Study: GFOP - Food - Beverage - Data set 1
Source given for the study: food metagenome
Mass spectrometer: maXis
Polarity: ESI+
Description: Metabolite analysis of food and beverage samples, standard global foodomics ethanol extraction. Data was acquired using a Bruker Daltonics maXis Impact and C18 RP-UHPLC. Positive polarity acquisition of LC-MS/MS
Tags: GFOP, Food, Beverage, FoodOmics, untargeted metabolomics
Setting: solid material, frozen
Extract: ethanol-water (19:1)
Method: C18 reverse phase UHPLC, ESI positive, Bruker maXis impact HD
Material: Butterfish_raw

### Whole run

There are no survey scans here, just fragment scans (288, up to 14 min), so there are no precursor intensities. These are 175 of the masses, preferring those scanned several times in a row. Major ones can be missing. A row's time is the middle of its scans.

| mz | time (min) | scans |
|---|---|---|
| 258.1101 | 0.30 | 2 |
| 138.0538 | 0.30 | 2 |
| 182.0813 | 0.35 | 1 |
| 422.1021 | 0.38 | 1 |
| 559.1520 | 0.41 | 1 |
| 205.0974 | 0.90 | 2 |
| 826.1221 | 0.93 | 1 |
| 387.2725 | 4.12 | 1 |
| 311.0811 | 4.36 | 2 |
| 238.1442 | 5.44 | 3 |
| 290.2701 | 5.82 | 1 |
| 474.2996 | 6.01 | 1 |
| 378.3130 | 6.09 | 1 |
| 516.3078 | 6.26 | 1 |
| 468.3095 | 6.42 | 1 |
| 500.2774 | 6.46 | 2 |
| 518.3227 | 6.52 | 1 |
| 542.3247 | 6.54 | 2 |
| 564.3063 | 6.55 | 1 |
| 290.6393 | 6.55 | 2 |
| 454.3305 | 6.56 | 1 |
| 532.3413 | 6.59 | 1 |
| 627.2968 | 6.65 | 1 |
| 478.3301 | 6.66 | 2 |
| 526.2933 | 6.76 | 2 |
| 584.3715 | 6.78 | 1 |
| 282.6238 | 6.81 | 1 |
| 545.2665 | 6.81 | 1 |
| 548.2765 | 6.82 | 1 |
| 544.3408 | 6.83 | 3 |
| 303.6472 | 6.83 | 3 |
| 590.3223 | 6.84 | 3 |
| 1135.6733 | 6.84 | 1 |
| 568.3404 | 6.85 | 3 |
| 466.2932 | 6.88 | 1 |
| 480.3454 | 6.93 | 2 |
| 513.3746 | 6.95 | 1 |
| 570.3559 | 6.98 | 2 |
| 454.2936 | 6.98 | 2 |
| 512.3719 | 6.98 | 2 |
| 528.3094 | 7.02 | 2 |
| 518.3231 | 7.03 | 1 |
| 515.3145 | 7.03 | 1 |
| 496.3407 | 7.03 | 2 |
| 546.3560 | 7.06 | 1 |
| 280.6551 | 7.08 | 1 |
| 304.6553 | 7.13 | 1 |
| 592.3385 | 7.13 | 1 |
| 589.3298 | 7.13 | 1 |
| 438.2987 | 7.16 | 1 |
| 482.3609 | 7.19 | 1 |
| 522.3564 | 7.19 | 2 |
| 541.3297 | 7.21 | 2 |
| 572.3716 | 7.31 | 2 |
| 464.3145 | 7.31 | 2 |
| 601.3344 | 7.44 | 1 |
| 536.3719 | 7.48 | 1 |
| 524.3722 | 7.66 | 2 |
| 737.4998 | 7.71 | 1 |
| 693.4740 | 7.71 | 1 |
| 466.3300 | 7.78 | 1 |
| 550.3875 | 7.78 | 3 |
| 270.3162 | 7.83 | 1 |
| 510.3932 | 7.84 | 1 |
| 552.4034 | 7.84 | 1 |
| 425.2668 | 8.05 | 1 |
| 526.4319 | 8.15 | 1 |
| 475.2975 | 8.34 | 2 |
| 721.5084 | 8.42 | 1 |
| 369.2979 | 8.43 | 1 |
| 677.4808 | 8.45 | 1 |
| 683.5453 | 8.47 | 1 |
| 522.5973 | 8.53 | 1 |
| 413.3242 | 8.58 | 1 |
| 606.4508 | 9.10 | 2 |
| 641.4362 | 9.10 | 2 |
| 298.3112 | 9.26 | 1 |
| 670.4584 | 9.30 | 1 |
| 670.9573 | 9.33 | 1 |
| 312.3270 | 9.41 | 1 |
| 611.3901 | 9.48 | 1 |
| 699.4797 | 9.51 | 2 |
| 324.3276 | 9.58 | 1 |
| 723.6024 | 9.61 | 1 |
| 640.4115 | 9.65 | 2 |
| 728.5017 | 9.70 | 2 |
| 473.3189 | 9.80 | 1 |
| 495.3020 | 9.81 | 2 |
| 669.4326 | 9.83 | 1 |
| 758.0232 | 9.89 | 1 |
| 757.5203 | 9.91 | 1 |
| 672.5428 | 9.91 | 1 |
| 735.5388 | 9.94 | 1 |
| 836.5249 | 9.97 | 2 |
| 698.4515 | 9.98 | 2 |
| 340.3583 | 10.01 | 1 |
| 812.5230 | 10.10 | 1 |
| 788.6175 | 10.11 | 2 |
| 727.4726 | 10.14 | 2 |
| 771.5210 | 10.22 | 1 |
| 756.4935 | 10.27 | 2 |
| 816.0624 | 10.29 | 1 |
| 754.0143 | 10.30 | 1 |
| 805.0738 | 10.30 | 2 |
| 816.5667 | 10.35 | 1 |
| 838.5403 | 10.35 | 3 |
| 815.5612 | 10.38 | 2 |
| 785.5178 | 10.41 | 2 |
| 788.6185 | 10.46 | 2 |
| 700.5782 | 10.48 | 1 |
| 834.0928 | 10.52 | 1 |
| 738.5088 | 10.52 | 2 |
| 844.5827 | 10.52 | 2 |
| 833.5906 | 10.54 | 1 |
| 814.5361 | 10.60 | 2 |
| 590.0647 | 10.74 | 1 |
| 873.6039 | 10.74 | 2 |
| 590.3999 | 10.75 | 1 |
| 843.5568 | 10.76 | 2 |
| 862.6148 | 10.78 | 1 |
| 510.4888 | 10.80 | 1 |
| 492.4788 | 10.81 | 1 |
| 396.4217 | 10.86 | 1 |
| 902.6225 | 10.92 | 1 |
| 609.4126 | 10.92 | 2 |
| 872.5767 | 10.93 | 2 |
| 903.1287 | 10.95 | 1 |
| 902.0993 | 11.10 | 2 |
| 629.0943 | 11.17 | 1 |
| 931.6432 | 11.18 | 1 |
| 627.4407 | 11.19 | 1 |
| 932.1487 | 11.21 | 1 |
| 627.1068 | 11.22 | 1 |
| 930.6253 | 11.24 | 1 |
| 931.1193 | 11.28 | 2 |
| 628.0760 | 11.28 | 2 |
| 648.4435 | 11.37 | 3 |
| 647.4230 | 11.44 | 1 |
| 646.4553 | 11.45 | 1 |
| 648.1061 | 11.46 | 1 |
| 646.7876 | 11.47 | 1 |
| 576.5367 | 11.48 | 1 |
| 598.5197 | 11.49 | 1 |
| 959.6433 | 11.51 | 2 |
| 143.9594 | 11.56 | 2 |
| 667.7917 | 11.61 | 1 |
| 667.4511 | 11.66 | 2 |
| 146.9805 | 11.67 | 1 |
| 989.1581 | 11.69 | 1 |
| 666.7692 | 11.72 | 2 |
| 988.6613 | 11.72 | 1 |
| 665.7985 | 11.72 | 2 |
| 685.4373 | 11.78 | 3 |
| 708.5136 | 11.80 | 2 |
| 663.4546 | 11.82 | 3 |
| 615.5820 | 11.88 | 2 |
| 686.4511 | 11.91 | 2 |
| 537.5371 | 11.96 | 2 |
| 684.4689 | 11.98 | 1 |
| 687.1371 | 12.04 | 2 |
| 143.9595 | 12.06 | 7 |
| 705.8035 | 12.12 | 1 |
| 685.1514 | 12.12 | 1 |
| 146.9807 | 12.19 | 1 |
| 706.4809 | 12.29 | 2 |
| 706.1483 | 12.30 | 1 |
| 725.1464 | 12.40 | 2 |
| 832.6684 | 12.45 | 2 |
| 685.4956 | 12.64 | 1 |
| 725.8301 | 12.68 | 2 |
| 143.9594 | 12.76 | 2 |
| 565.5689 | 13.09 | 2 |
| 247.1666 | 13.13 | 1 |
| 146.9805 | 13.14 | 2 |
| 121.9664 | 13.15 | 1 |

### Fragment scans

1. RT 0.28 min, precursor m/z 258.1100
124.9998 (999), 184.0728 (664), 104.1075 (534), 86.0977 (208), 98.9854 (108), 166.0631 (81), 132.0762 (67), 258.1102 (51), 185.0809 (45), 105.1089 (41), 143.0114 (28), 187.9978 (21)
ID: [M+H]+, C8H20NO6P, C[N+](C)(C)CCOP(=O)([O-])OCC(O)CO, Glycero-3-phosphocholine [level 2].
Assigned peaks:
- 86.0977: C5H12N+
- 98.9854: H4O4P+
- 104.1075: C5H14NO+ choline
- 124.9998: C2H6O4P+
- 166.0631: C5H13NO3P+ (C3H8O3 lost)
- 258.1102: precursor

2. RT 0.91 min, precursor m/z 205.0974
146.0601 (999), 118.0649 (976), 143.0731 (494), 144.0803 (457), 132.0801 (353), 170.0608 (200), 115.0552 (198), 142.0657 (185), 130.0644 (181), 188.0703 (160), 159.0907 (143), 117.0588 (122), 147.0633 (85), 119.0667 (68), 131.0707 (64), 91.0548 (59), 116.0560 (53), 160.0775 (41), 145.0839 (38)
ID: C11H12N2O2, seen as [M+H]+. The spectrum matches Tryptophan, NC(Cc1c[nH]c2ccccc12)C(=O)O (MSI level 2).
Assigned peaks:
- 91.0548: C7H7+
- 115.0552: C9H7+ (C2H6N2O2 lost)
- 118.0649: C8H8N+ (C3H5NO2 lost)
- 142.0657: C10H8N+ (CH5NO2 lost)
- 143.0731: C10H9N+•
- 144.0803: C10H10N+ (CH3NO2 lost)
- 146.0601: C9H8NO+ (C2H5NO lost)
- 170.0608: C11H8NO+ (H2O + NH3 lost)
- 188.0703: C11H10NO2+ (NH3 lost)

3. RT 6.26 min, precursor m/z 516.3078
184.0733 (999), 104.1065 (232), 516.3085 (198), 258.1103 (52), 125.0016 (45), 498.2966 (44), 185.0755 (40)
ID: LPC 18:4, C26H46NO7P, [M+H]+; lysophosphatidylcholine by its class-specific fragments. Double-bond position and branching are not determined.
Assigned peaks:
- 104.1065: C5H14NO+
- 258.1103: C8H21NO6P+
- 516.3085: precursor

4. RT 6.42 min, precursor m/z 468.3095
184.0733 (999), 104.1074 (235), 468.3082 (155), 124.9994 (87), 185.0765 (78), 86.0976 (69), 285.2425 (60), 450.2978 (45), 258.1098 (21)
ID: [M+H]+ of LPC 14:0, C22H46NO7P (rule-based lipid annotation).
Assigned peaks:
- 86.0976: C5H12N+
- 104.1074: C5H14NO+
- 124.9994: C2H6O4P+
- 285.2425: C17H33O3+
- 468.3082: precursor

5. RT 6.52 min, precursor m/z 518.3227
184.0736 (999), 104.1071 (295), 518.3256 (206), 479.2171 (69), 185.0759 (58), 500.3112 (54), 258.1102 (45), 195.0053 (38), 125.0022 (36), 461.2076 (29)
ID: Level 3: LPC 18:3 | C26H48NO7P | [M+H]+. Double-bond position and branching are not determined.
Assigned peaks:
- 104.1071: C5H14NO+
- 258.1102: C8H21NO6P+
- 518.3256: precursor

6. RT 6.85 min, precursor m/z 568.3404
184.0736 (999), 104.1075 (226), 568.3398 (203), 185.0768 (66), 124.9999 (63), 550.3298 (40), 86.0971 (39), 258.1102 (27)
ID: Level 3: LPC 22:6 | C30H50NO7P | [M+H]+.
Assigned peaks:
- 104.1075: C5H14NO+
- 124.9999: C2H6O4P+
- 550.3298: C30H49NO6P+ (H2O lost)
- 568.3398: precursor

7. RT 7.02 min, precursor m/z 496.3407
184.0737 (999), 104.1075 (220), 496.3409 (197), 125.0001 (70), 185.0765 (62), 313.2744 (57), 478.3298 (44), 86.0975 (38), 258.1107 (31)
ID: Lipid: LPC 16:0 (C24H50NO7P, [M+H]+). The spectrum gives chain length, not branching or attachment site.
Assigned peaks:
- 104.1075: C5H14NO+
- 125.0001: C2H6O4P+
- 313.2744: C19H37O3+
- 478.3298: C24H49NO6P+ (H2O lost)
- 496.3409: precursor

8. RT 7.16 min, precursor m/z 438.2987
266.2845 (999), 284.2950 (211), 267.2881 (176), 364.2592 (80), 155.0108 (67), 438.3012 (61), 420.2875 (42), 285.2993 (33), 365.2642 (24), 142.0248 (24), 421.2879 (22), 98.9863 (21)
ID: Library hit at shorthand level: LPE O-16:1 | C21H44NO6P | [M+H]+. The chain is known only by its carbons and double bonds.
Assigned peaks:
- 155.0108: C3H8O5P+
- 266.2845: C18H36N+
- 284.2950: C18H38NO+
- 420.2875: C21H43NO5P+ (H2O lost)
- 438.3012: precursor

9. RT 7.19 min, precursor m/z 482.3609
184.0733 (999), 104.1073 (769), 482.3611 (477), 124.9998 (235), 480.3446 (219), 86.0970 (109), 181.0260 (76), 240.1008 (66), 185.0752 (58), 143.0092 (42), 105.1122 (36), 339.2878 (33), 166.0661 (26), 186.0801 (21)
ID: C24H52NO6P, [M+H]+: LPC O-16:0 or an isomer (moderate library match). Branching and the place of the chain on the backbone are not determined.
Assigned peaks:
- 86.0970: C5H12N+
- 104.1073: C5H14NO+
- 124.9998: C2H6O4P+
- 482.3611: precursor

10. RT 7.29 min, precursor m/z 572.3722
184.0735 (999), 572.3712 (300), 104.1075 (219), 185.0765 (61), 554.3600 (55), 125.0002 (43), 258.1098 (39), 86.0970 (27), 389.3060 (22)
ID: Fragments are those of a lysophosphatidylcholine. Mass fits LPC 22:4, C30H54NO7P, as [M+H]+. The chain is known only by its carbons and double bonds.
Assigned peaks:
- 104.1075: C5H14NO+
- 125.0002: C2H6O4P+
- 572.3712: precursor

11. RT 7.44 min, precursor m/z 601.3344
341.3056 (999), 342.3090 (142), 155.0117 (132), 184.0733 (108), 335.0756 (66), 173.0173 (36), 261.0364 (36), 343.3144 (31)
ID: Probably LPI 18:0, C27H53O12P, as [M+H]+.
Assigned peaks:
- 155.0117: C3H8O5P+
- 335.0756: C9H20O11P+
- 341.3056: C21H41O3+

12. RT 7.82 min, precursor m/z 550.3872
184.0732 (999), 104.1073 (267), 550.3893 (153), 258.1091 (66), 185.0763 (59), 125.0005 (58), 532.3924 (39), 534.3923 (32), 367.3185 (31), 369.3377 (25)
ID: lysophosphatidylcholine; LPC 20:1; C28H56NO7P; [M+H]+.
Assigned peaks:
- 104.1073: C5H14NO+
- 125.0005: C2H6O4P+
- 550.3893: precursor

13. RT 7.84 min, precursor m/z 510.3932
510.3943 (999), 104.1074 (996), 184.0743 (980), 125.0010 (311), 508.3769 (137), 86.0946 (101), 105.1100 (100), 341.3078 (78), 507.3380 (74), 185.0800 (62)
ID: Probably LPC O-18:0, C26H56NO6P, as [M+H]+.
Assigned peaks:
- 104.1074: C5H14NO+
- 125.0010: C2H6O4P+
- 510.3943: precursor

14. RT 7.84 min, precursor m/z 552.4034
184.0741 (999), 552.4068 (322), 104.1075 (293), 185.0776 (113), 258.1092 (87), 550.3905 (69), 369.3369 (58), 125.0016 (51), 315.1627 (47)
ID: LPC 20:0, C28H58NO7P, [M+H]+; lysophosphatidylcholine by its class-specific fragments. Branching and the place of the chain on the backbone are not determined.
Assigned peaks:
- 104.1075: C5H14NO+
- 369.3369: C23H45O3+
- 552.4068: precursor

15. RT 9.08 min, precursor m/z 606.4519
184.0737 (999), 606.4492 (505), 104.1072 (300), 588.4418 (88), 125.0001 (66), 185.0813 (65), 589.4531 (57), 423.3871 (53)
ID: Fragments are those of a lysophosphatidylcholine. Mass fits LPC 24:1, C32H64NO7P, as [M+H]+. Double-bond position and branching are not determined.
Assigned peaks:
- 104.1072: C5H14NO+
- 125.0001: C2H6O4P+
- 185.0813: C9H13O4+
- 588.4418: C32H63NO6P+ (H2O lost)
- 606.4492: precursor

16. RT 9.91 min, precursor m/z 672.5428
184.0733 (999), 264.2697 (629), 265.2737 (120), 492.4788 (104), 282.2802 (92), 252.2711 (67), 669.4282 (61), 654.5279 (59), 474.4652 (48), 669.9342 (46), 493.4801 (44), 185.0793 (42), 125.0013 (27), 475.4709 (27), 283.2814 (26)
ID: Level 3: HexCer 18:1;O2/14:0 | C38H73NO8 | [M+H]+. Double-bond positions are not determined.
Assigned peaks:
- 264.2697: C18H34N+
- 282.2802: C18H36NO+
- 492.4788: C32H62NO2+

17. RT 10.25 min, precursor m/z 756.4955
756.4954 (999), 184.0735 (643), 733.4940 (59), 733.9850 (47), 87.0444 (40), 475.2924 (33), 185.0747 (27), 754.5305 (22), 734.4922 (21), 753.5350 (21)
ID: Tentatively the lipid PC 36:8 (C44H72NO8P, [M+H-H2O]+). This scan alone may not settle the call.
Assigned peaks:
- 87.0444: C4H7O2+
- 756.4954: precursor

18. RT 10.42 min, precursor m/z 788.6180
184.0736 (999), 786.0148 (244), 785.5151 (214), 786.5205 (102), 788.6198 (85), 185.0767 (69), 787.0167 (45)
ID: Fragments are those of a phosphatidylcholine. Mass fits PC 36:1, C44H86NO8P, as [M+H]+. Sum composition; the individual chains are not resolved.

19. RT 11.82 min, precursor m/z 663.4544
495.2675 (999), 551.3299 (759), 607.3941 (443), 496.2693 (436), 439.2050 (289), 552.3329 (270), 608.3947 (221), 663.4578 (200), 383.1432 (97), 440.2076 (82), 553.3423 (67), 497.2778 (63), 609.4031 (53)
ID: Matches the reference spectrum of Tris(2,4-di-tert-butylphenyl)phosphate. Formula C42H63O4P, ion [M+H]+, structure CC(C)(C)c1ccc(OP(=O)(Oc2ccc(C(C)(C)C)cc2C(C)(C)C)Oc2ccc(C(C)(C)C)cc2C(C)(C)C)c(C(C)(C)C)c1. No standard was run, so an isomer is possible.
Assigned peaks:
- 383.1432: C22H24O4P+
- 439.2050: C26H32O4P+
- 495.2675: C30H40O4P+
- 551.3299: C34H48O4P+
- 607.3941: C38H56O4P+ (C4H8 lost)
- 663.4578: precursor

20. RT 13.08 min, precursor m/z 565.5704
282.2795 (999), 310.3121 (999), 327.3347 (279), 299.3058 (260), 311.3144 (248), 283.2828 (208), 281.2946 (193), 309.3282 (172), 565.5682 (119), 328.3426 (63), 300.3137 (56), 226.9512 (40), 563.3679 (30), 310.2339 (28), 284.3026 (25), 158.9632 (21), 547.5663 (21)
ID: Tentatively N-[2-(hexadecanoylamino)ethyl]octadecanamide, CCCCCCCCCCCCCCCCCC(=O)NCCNC(=O)CCCCCCCCCCCCCCC or a related isomer (C36H72N2O2, [M+H]+).
Assigned peaks:
- 282.2795: C18H36NO+
- 299.3058: C18H39N2O+
- 309.3282: C20H41N2+
- 310.3121: C20H40NO+
- 565.5682: precursor

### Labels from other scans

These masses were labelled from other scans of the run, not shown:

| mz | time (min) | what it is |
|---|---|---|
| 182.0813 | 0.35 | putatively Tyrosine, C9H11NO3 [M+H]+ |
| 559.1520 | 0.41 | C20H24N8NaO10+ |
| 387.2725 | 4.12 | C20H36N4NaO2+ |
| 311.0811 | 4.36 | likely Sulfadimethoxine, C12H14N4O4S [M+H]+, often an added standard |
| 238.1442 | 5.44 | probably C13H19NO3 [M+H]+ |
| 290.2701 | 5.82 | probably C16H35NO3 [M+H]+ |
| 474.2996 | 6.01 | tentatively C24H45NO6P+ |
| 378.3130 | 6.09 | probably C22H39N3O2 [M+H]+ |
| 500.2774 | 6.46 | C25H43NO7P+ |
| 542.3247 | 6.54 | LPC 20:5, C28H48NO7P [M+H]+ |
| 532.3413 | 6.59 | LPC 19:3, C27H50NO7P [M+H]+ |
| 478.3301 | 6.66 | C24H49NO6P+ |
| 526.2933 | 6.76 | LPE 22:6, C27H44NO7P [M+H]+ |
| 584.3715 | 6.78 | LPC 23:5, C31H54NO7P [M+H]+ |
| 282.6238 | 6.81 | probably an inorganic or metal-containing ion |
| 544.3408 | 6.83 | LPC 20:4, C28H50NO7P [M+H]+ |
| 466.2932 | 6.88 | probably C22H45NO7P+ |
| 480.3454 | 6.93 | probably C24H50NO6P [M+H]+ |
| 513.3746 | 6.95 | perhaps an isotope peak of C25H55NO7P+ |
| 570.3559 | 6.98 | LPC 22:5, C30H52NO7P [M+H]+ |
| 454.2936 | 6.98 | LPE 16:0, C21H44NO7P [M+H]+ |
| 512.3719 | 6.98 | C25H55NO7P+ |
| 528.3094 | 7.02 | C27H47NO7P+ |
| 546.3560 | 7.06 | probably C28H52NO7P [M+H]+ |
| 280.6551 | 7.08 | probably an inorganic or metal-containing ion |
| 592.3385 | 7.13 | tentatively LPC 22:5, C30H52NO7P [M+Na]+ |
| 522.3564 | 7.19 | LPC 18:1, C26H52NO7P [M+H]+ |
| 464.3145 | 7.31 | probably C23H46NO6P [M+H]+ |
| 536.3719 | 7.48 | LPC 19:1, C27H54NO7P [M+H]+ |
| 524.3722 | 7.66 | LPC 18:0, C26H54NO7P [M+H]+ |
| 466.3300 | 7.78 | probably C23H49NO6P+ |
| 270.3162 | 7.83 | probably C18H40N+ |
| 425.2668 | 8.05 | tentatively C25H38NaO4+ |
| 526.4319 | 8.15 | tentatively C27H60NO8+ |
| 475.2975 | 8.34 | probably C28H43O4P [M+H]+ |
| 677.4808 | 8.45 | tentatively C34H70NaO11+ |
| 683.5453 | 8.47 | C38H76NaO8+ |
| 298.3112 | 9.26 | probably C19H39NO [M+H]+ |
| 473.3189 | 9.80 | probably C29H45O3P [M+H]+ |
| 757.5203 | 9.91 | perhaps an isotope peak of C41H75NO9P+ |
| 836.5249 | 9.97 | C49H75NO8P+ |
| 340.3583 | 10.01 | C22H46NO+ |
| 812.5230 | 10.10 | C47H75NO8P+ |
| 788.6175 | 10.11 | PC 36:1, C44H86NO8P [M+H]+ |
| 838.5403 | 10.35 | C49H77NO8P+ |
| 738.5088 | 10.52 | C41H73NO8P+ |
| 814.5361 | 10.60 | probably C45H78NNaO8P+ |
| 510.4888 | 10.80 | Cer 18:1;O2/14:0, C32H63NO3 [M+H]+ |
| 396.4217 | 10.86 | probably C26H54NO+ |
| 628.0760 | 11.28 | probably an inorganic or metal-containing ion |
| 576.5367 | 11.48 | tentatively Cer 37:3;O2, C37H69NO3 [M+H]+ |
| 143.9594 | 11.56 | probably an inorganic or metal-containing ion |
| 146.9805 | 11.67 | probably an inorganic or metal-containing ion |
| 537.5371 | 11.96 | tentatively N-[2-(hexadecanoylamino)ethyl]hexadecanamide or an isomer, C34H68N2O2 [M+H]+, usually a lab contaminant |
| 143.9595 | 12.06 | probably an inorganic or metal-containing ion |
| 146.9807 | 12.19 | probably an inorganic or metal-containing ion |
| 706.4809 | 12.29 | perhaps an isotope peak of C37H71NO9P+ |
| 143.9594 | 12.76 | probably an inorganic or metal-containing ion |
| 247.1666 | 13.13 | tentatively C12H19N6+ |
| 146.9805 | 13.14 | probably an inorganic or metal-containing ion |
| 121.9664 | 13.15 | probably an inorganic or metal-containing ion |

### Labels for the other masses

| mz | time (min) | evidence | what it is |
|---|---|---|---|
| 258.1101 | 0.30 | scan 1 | putatively Glycero-3-phosphocholine, C8H20NO6P [M+H]+ |
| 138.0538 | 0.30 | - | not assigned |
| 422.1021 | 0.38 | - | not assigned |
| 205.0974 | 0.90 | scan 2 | putatively Tryptophan, C11H12N2O2 [M+H]+ |
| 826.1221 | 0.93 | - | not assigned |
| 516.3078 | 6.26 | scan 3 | LPC 18:4, C26H46NO7P [M+H]+ |
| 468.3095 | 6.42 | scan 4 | LPC 14:0, C22H46NO7P [M+H]+ |
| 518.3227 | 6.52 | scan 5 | LPC 18:3, C26H48NO7P [M+H]+ |
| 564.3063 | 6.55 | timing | probably [M+Na]+ of the molecule that gives 542.3247 (LPC 20:5) |
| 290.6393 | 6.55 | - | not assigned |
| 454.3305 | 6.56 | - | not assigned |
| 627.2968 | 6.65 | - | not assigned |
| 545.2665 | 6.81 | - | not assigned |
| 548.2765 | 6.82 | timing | probably [M+Na]+ of the molecule that gives 526.2933 (LPE 22:6) |
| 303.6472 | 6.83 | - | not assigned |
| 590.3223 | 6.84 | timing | probably [M+Na]+ of the molecule that gives 568.3404 (LPC 22:6) |
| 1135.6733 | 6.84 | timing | probably [2M+H]+ of the molecule that gives 568.3404 (LPC 22:6) |
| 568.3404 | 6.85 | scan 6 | LPC 22:6, C30H50NO7P [M+H]+ |
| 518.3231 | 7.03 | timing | probably [M+Na]+ of the molecule that gives 496.3407 (LPC 16:0) |
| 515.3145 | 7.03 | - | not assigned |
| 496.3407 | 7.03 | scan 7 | LPC 16:0, C24H50NO7P [M+H]+ |
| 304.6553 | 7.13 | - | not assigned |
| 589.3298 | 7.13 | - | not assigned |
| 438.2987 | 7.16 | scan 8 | putatively LPE O-16:1, C21H44NO6P [M+H]+ |
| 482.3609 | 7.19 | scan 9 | tentatively LPC O-16:0 or an isomer, C24H52NO6P [M+H]+ |
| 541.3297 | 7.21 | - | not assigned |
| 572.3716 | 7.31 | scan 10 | LPC 22:4, C30H54NO7P [M+H]+ |
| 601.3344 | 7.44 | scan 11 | likely LPI 18:0, C27H53O12P [M+H]+ |
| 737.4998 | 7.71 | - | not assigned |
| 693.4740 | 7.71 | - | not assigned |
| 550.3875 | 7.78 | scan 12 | LPC 20:1, C28H56NO7P [M+H]+ |
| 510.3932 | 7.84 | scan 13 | likely LPC O-18:0, C26H56NO6P [M+H]+ |
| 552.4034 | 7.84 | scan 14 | LPC 20:0, C28H58NO7P [M+H]+ |
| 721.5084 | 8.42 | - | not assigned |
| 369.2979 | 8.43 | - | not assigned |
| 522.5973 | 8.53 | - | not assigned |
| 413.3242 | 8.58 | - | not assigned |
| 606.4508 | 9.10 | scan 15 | LPC 24:1, C32H64NO7P [M+H]+ |
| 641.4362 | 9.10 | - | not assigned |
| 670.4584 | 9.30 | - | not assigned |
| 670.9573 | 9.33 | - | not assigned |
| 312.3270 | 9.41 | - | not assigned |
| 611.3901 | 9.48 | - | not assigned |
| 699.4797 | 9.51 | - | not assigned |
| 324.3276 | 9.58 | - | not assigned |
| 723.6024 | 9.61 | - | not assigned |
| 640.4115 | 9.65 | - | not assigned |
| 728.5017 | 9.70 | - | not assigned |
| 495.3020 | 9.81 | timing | probably [M+Na]+ of the molecule that gives 473.3189 (C29H45O3P) |
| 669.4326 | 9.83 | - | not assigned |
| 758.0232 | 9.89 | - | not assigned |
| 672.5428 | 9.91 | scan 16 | HexCer 18:1;O2/14:0, C38H73NO8 [M+H]+ |
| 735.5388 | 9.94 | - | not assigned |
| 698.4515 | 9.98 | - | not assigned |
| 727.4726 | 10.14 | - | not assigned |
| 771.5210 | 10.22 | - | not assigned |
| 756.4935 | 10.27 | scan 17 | tentatively PC 36:8, C44H72NO8P [M+H-H2O]+ |
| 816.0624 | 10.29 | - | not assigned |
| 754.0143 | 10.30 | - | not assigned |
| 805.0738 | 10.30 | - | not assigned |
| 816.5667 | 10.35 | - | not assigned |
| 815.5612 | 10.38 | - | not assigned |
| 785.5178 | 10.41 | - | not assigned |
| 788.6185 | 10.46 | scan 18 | PC 36:1, C44H86NO8P [M+H]+ |
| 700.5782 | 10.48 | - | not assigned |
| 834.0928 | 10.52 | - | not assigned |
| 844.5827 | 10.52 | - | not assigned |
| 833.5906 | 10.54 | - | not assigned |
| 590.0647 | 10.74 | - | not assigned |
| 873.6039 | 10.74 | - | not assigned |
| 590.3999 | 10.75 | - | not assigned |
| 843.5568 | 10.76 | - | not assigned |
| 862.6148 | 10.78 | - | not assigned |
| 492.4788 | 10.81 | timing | probably [M+H-H2O]+ of the molecule that gives 510.4888 (Cer 18:1;O2/14:0) |
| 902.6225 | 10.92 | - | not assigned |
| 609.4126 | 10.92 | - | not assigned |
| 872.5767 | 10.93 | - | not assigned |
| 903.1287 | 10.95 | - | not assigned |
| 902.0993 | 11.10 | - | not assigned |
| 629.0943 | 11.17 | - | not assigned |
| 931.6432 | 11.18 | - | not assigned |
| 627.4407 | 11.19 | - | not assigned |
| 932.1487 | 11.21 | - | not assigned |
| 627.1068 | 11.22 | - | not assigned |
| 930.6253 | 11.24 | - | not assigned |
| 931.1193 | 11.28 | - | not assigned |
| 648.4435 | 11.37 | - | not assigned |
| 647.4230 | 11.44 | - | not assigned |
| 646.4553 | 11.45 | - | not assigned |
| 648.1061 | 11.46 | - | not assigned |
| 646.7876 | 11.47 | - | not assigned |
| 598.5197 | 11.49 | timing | probably [M+Na]+ of the molecule that gives 576.5367 (tentatively Cer 37:3;O2) |
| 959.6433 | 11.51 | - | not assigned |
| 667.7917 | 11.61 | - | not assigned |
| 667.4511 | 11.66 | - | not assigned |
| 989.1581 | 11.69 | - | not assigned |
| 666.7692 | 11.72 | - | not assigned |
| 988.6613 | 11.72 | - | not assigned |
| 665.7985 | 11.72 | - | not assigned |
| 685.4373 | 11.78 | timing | probably [M+Na]+ of the molecule that gives 663.4546 (putatively Tris(2,4-di-tert-butylphenyl)phosphate), usually a lab contaminant |
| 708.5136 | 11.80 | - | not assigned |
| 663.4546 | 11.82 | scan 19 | putatively Tris(2,4-di-tert-butylphenyl)phosphate, C42H63O4P [M+H]+, usually a lab contaminant |
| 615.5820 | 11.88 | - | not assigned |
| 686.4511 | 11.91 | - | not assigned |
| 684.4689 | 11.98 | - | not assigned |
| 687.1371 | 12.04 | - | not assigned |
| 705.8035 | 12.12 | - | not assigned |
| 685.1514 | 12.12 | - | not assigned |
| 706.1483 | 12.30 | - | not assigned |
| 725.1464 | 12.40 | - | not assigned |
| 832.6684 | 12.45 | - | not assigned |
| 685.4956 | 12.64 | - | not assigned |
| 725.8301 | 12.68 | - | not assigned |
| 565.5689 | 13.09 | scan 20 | tentatively N-[2-(hexadecanoylamino)ethyl]octadecanamide or an isomer, C36H72N2O2 [M+H]+, usually a lab contaminant |

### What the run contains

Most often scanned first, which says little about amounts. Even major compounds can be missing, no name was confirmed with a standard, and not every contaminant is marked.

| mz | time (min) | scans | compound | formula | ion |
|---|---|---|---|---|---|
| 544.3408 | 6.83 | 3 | LPC 20:4 | C28H50NO7P | [M+H]+ |
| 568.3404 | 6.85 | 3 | LPC 22:6 | C30H50NO7P | [M+H]+ |
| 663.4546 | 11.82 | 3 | putatively Tris(2,4-di-tert-butylphenyl)phosphate, usually a lab contaminant | C42H63O4P | [M+H]+ |
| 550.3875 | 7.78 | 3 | LPC 20:1 | C28H56NO7P | [M+H]+ |
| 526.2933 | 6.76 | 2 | LPE 22:6 | C27H44NO7P | [M+H]+ |
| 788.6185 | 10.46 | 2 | PC 36:1 | C44H86NO8P | [M+H]+ |
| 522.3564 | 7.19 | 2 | LPC 18:1 | C26H52NO7P | [M+H]+ |
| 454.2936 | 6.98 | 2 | LPE 16:0 | C21H44NO7P | [M+H]+ |
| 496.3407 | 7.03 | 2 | LPC 16:0 | C24H50NO7P | [M+H]+ |
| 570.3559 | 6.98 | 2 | LPC 22:5 | C30H52NO7P | [M+H]+ |
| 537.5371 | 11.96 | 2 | tentatively N-[2-(hexadecanoylamino)ethyl]hexadecanamide or an isomer, usually a lab contaminant | C34H68N2O2 | [M+H]+ |
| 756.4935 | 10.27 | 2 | tentatively PC 36:8 | C44H72NO8P | [M+H-H2O]+ |
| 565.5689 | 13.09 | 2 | tentatively N-[2-(hexadecanoylamino)ethyl]octadecanamide or an isomer, usually a lab contaminant | C36H72N2O2 | [M+H]+ |
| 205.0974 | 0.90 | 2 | putatively Tryptophan | C11H12N2O2 | [M+H]+ |
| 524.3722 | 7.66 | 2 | LPC 18:0 | C26H54NO7P | [M+H]+ |
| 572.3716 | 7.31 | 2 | LPC 22:4 | C30H54NO7P | [M+H]+ |
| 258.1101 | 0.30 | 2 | putatively Glycero-3-phosphocholine | C8H20NO6P | [M+H]+ |
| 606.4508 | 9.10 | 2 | LPC 24:1 | C32H64NO7P | [M+H]+ |
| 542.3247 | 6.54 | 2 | LPC 20:5 | C28H48NO7P | [M+H]+ |
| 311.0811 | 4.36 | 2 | likely Sulfadimethoxine, often an added standard | C12H14N4O4S | [M+H]+ |
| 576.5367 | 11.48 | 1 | tentatively Cer 37:3;O2 | C37H69NO3 | [M+H]+ |
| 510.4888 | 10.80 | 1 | Cer 18:1;O2/14:0 | C32H63NO3 | [M+H]+ |
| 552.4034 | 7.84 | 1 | LPC 20:0 | C28H58NO7P | [M+H]+ |
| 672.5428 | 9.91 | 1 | HexCer 18:1;O2/14:0 | C38H73NO8 | [M+H]+ |
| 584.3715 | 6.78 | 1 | LPC 23:5 | C31H54NO7P | [M+H]+ |
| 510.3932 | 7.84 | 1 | likely LPC O-18:0 | C26H56NO6P | [M+H]+ |
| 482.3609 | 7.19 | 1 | tentatively LPC O-16:0 or an isomer | C24H52NO6P | [M+H]+ |
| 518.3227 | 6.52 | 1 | LPC 18:3 | C26H48NO7P | [M+H]+ |
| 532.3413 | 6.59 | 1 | LPC 19:3 | C27H50NO7P | [M+H]+ |
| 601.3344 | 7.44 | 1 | likely LPI 18:0 | C27H53O12P | [M+H]+ |
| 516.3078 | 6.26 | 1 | LPC 18:4 | C26H46NO7P | [M+H]+ |
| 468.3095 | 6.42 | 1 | LPC 14:0 | C22H46NO7P | [M+H]+ |
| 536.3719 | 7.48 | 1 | LPC 19:1 | C27H54NO7P | [M+H]+ |
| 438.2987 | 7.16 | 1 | putatively LPE O-16:1 | C21H44NO6P | [M+H]+ |
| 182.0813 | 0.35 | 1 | putatively Tyrosine | C9H11NO3 | [M+H]+ |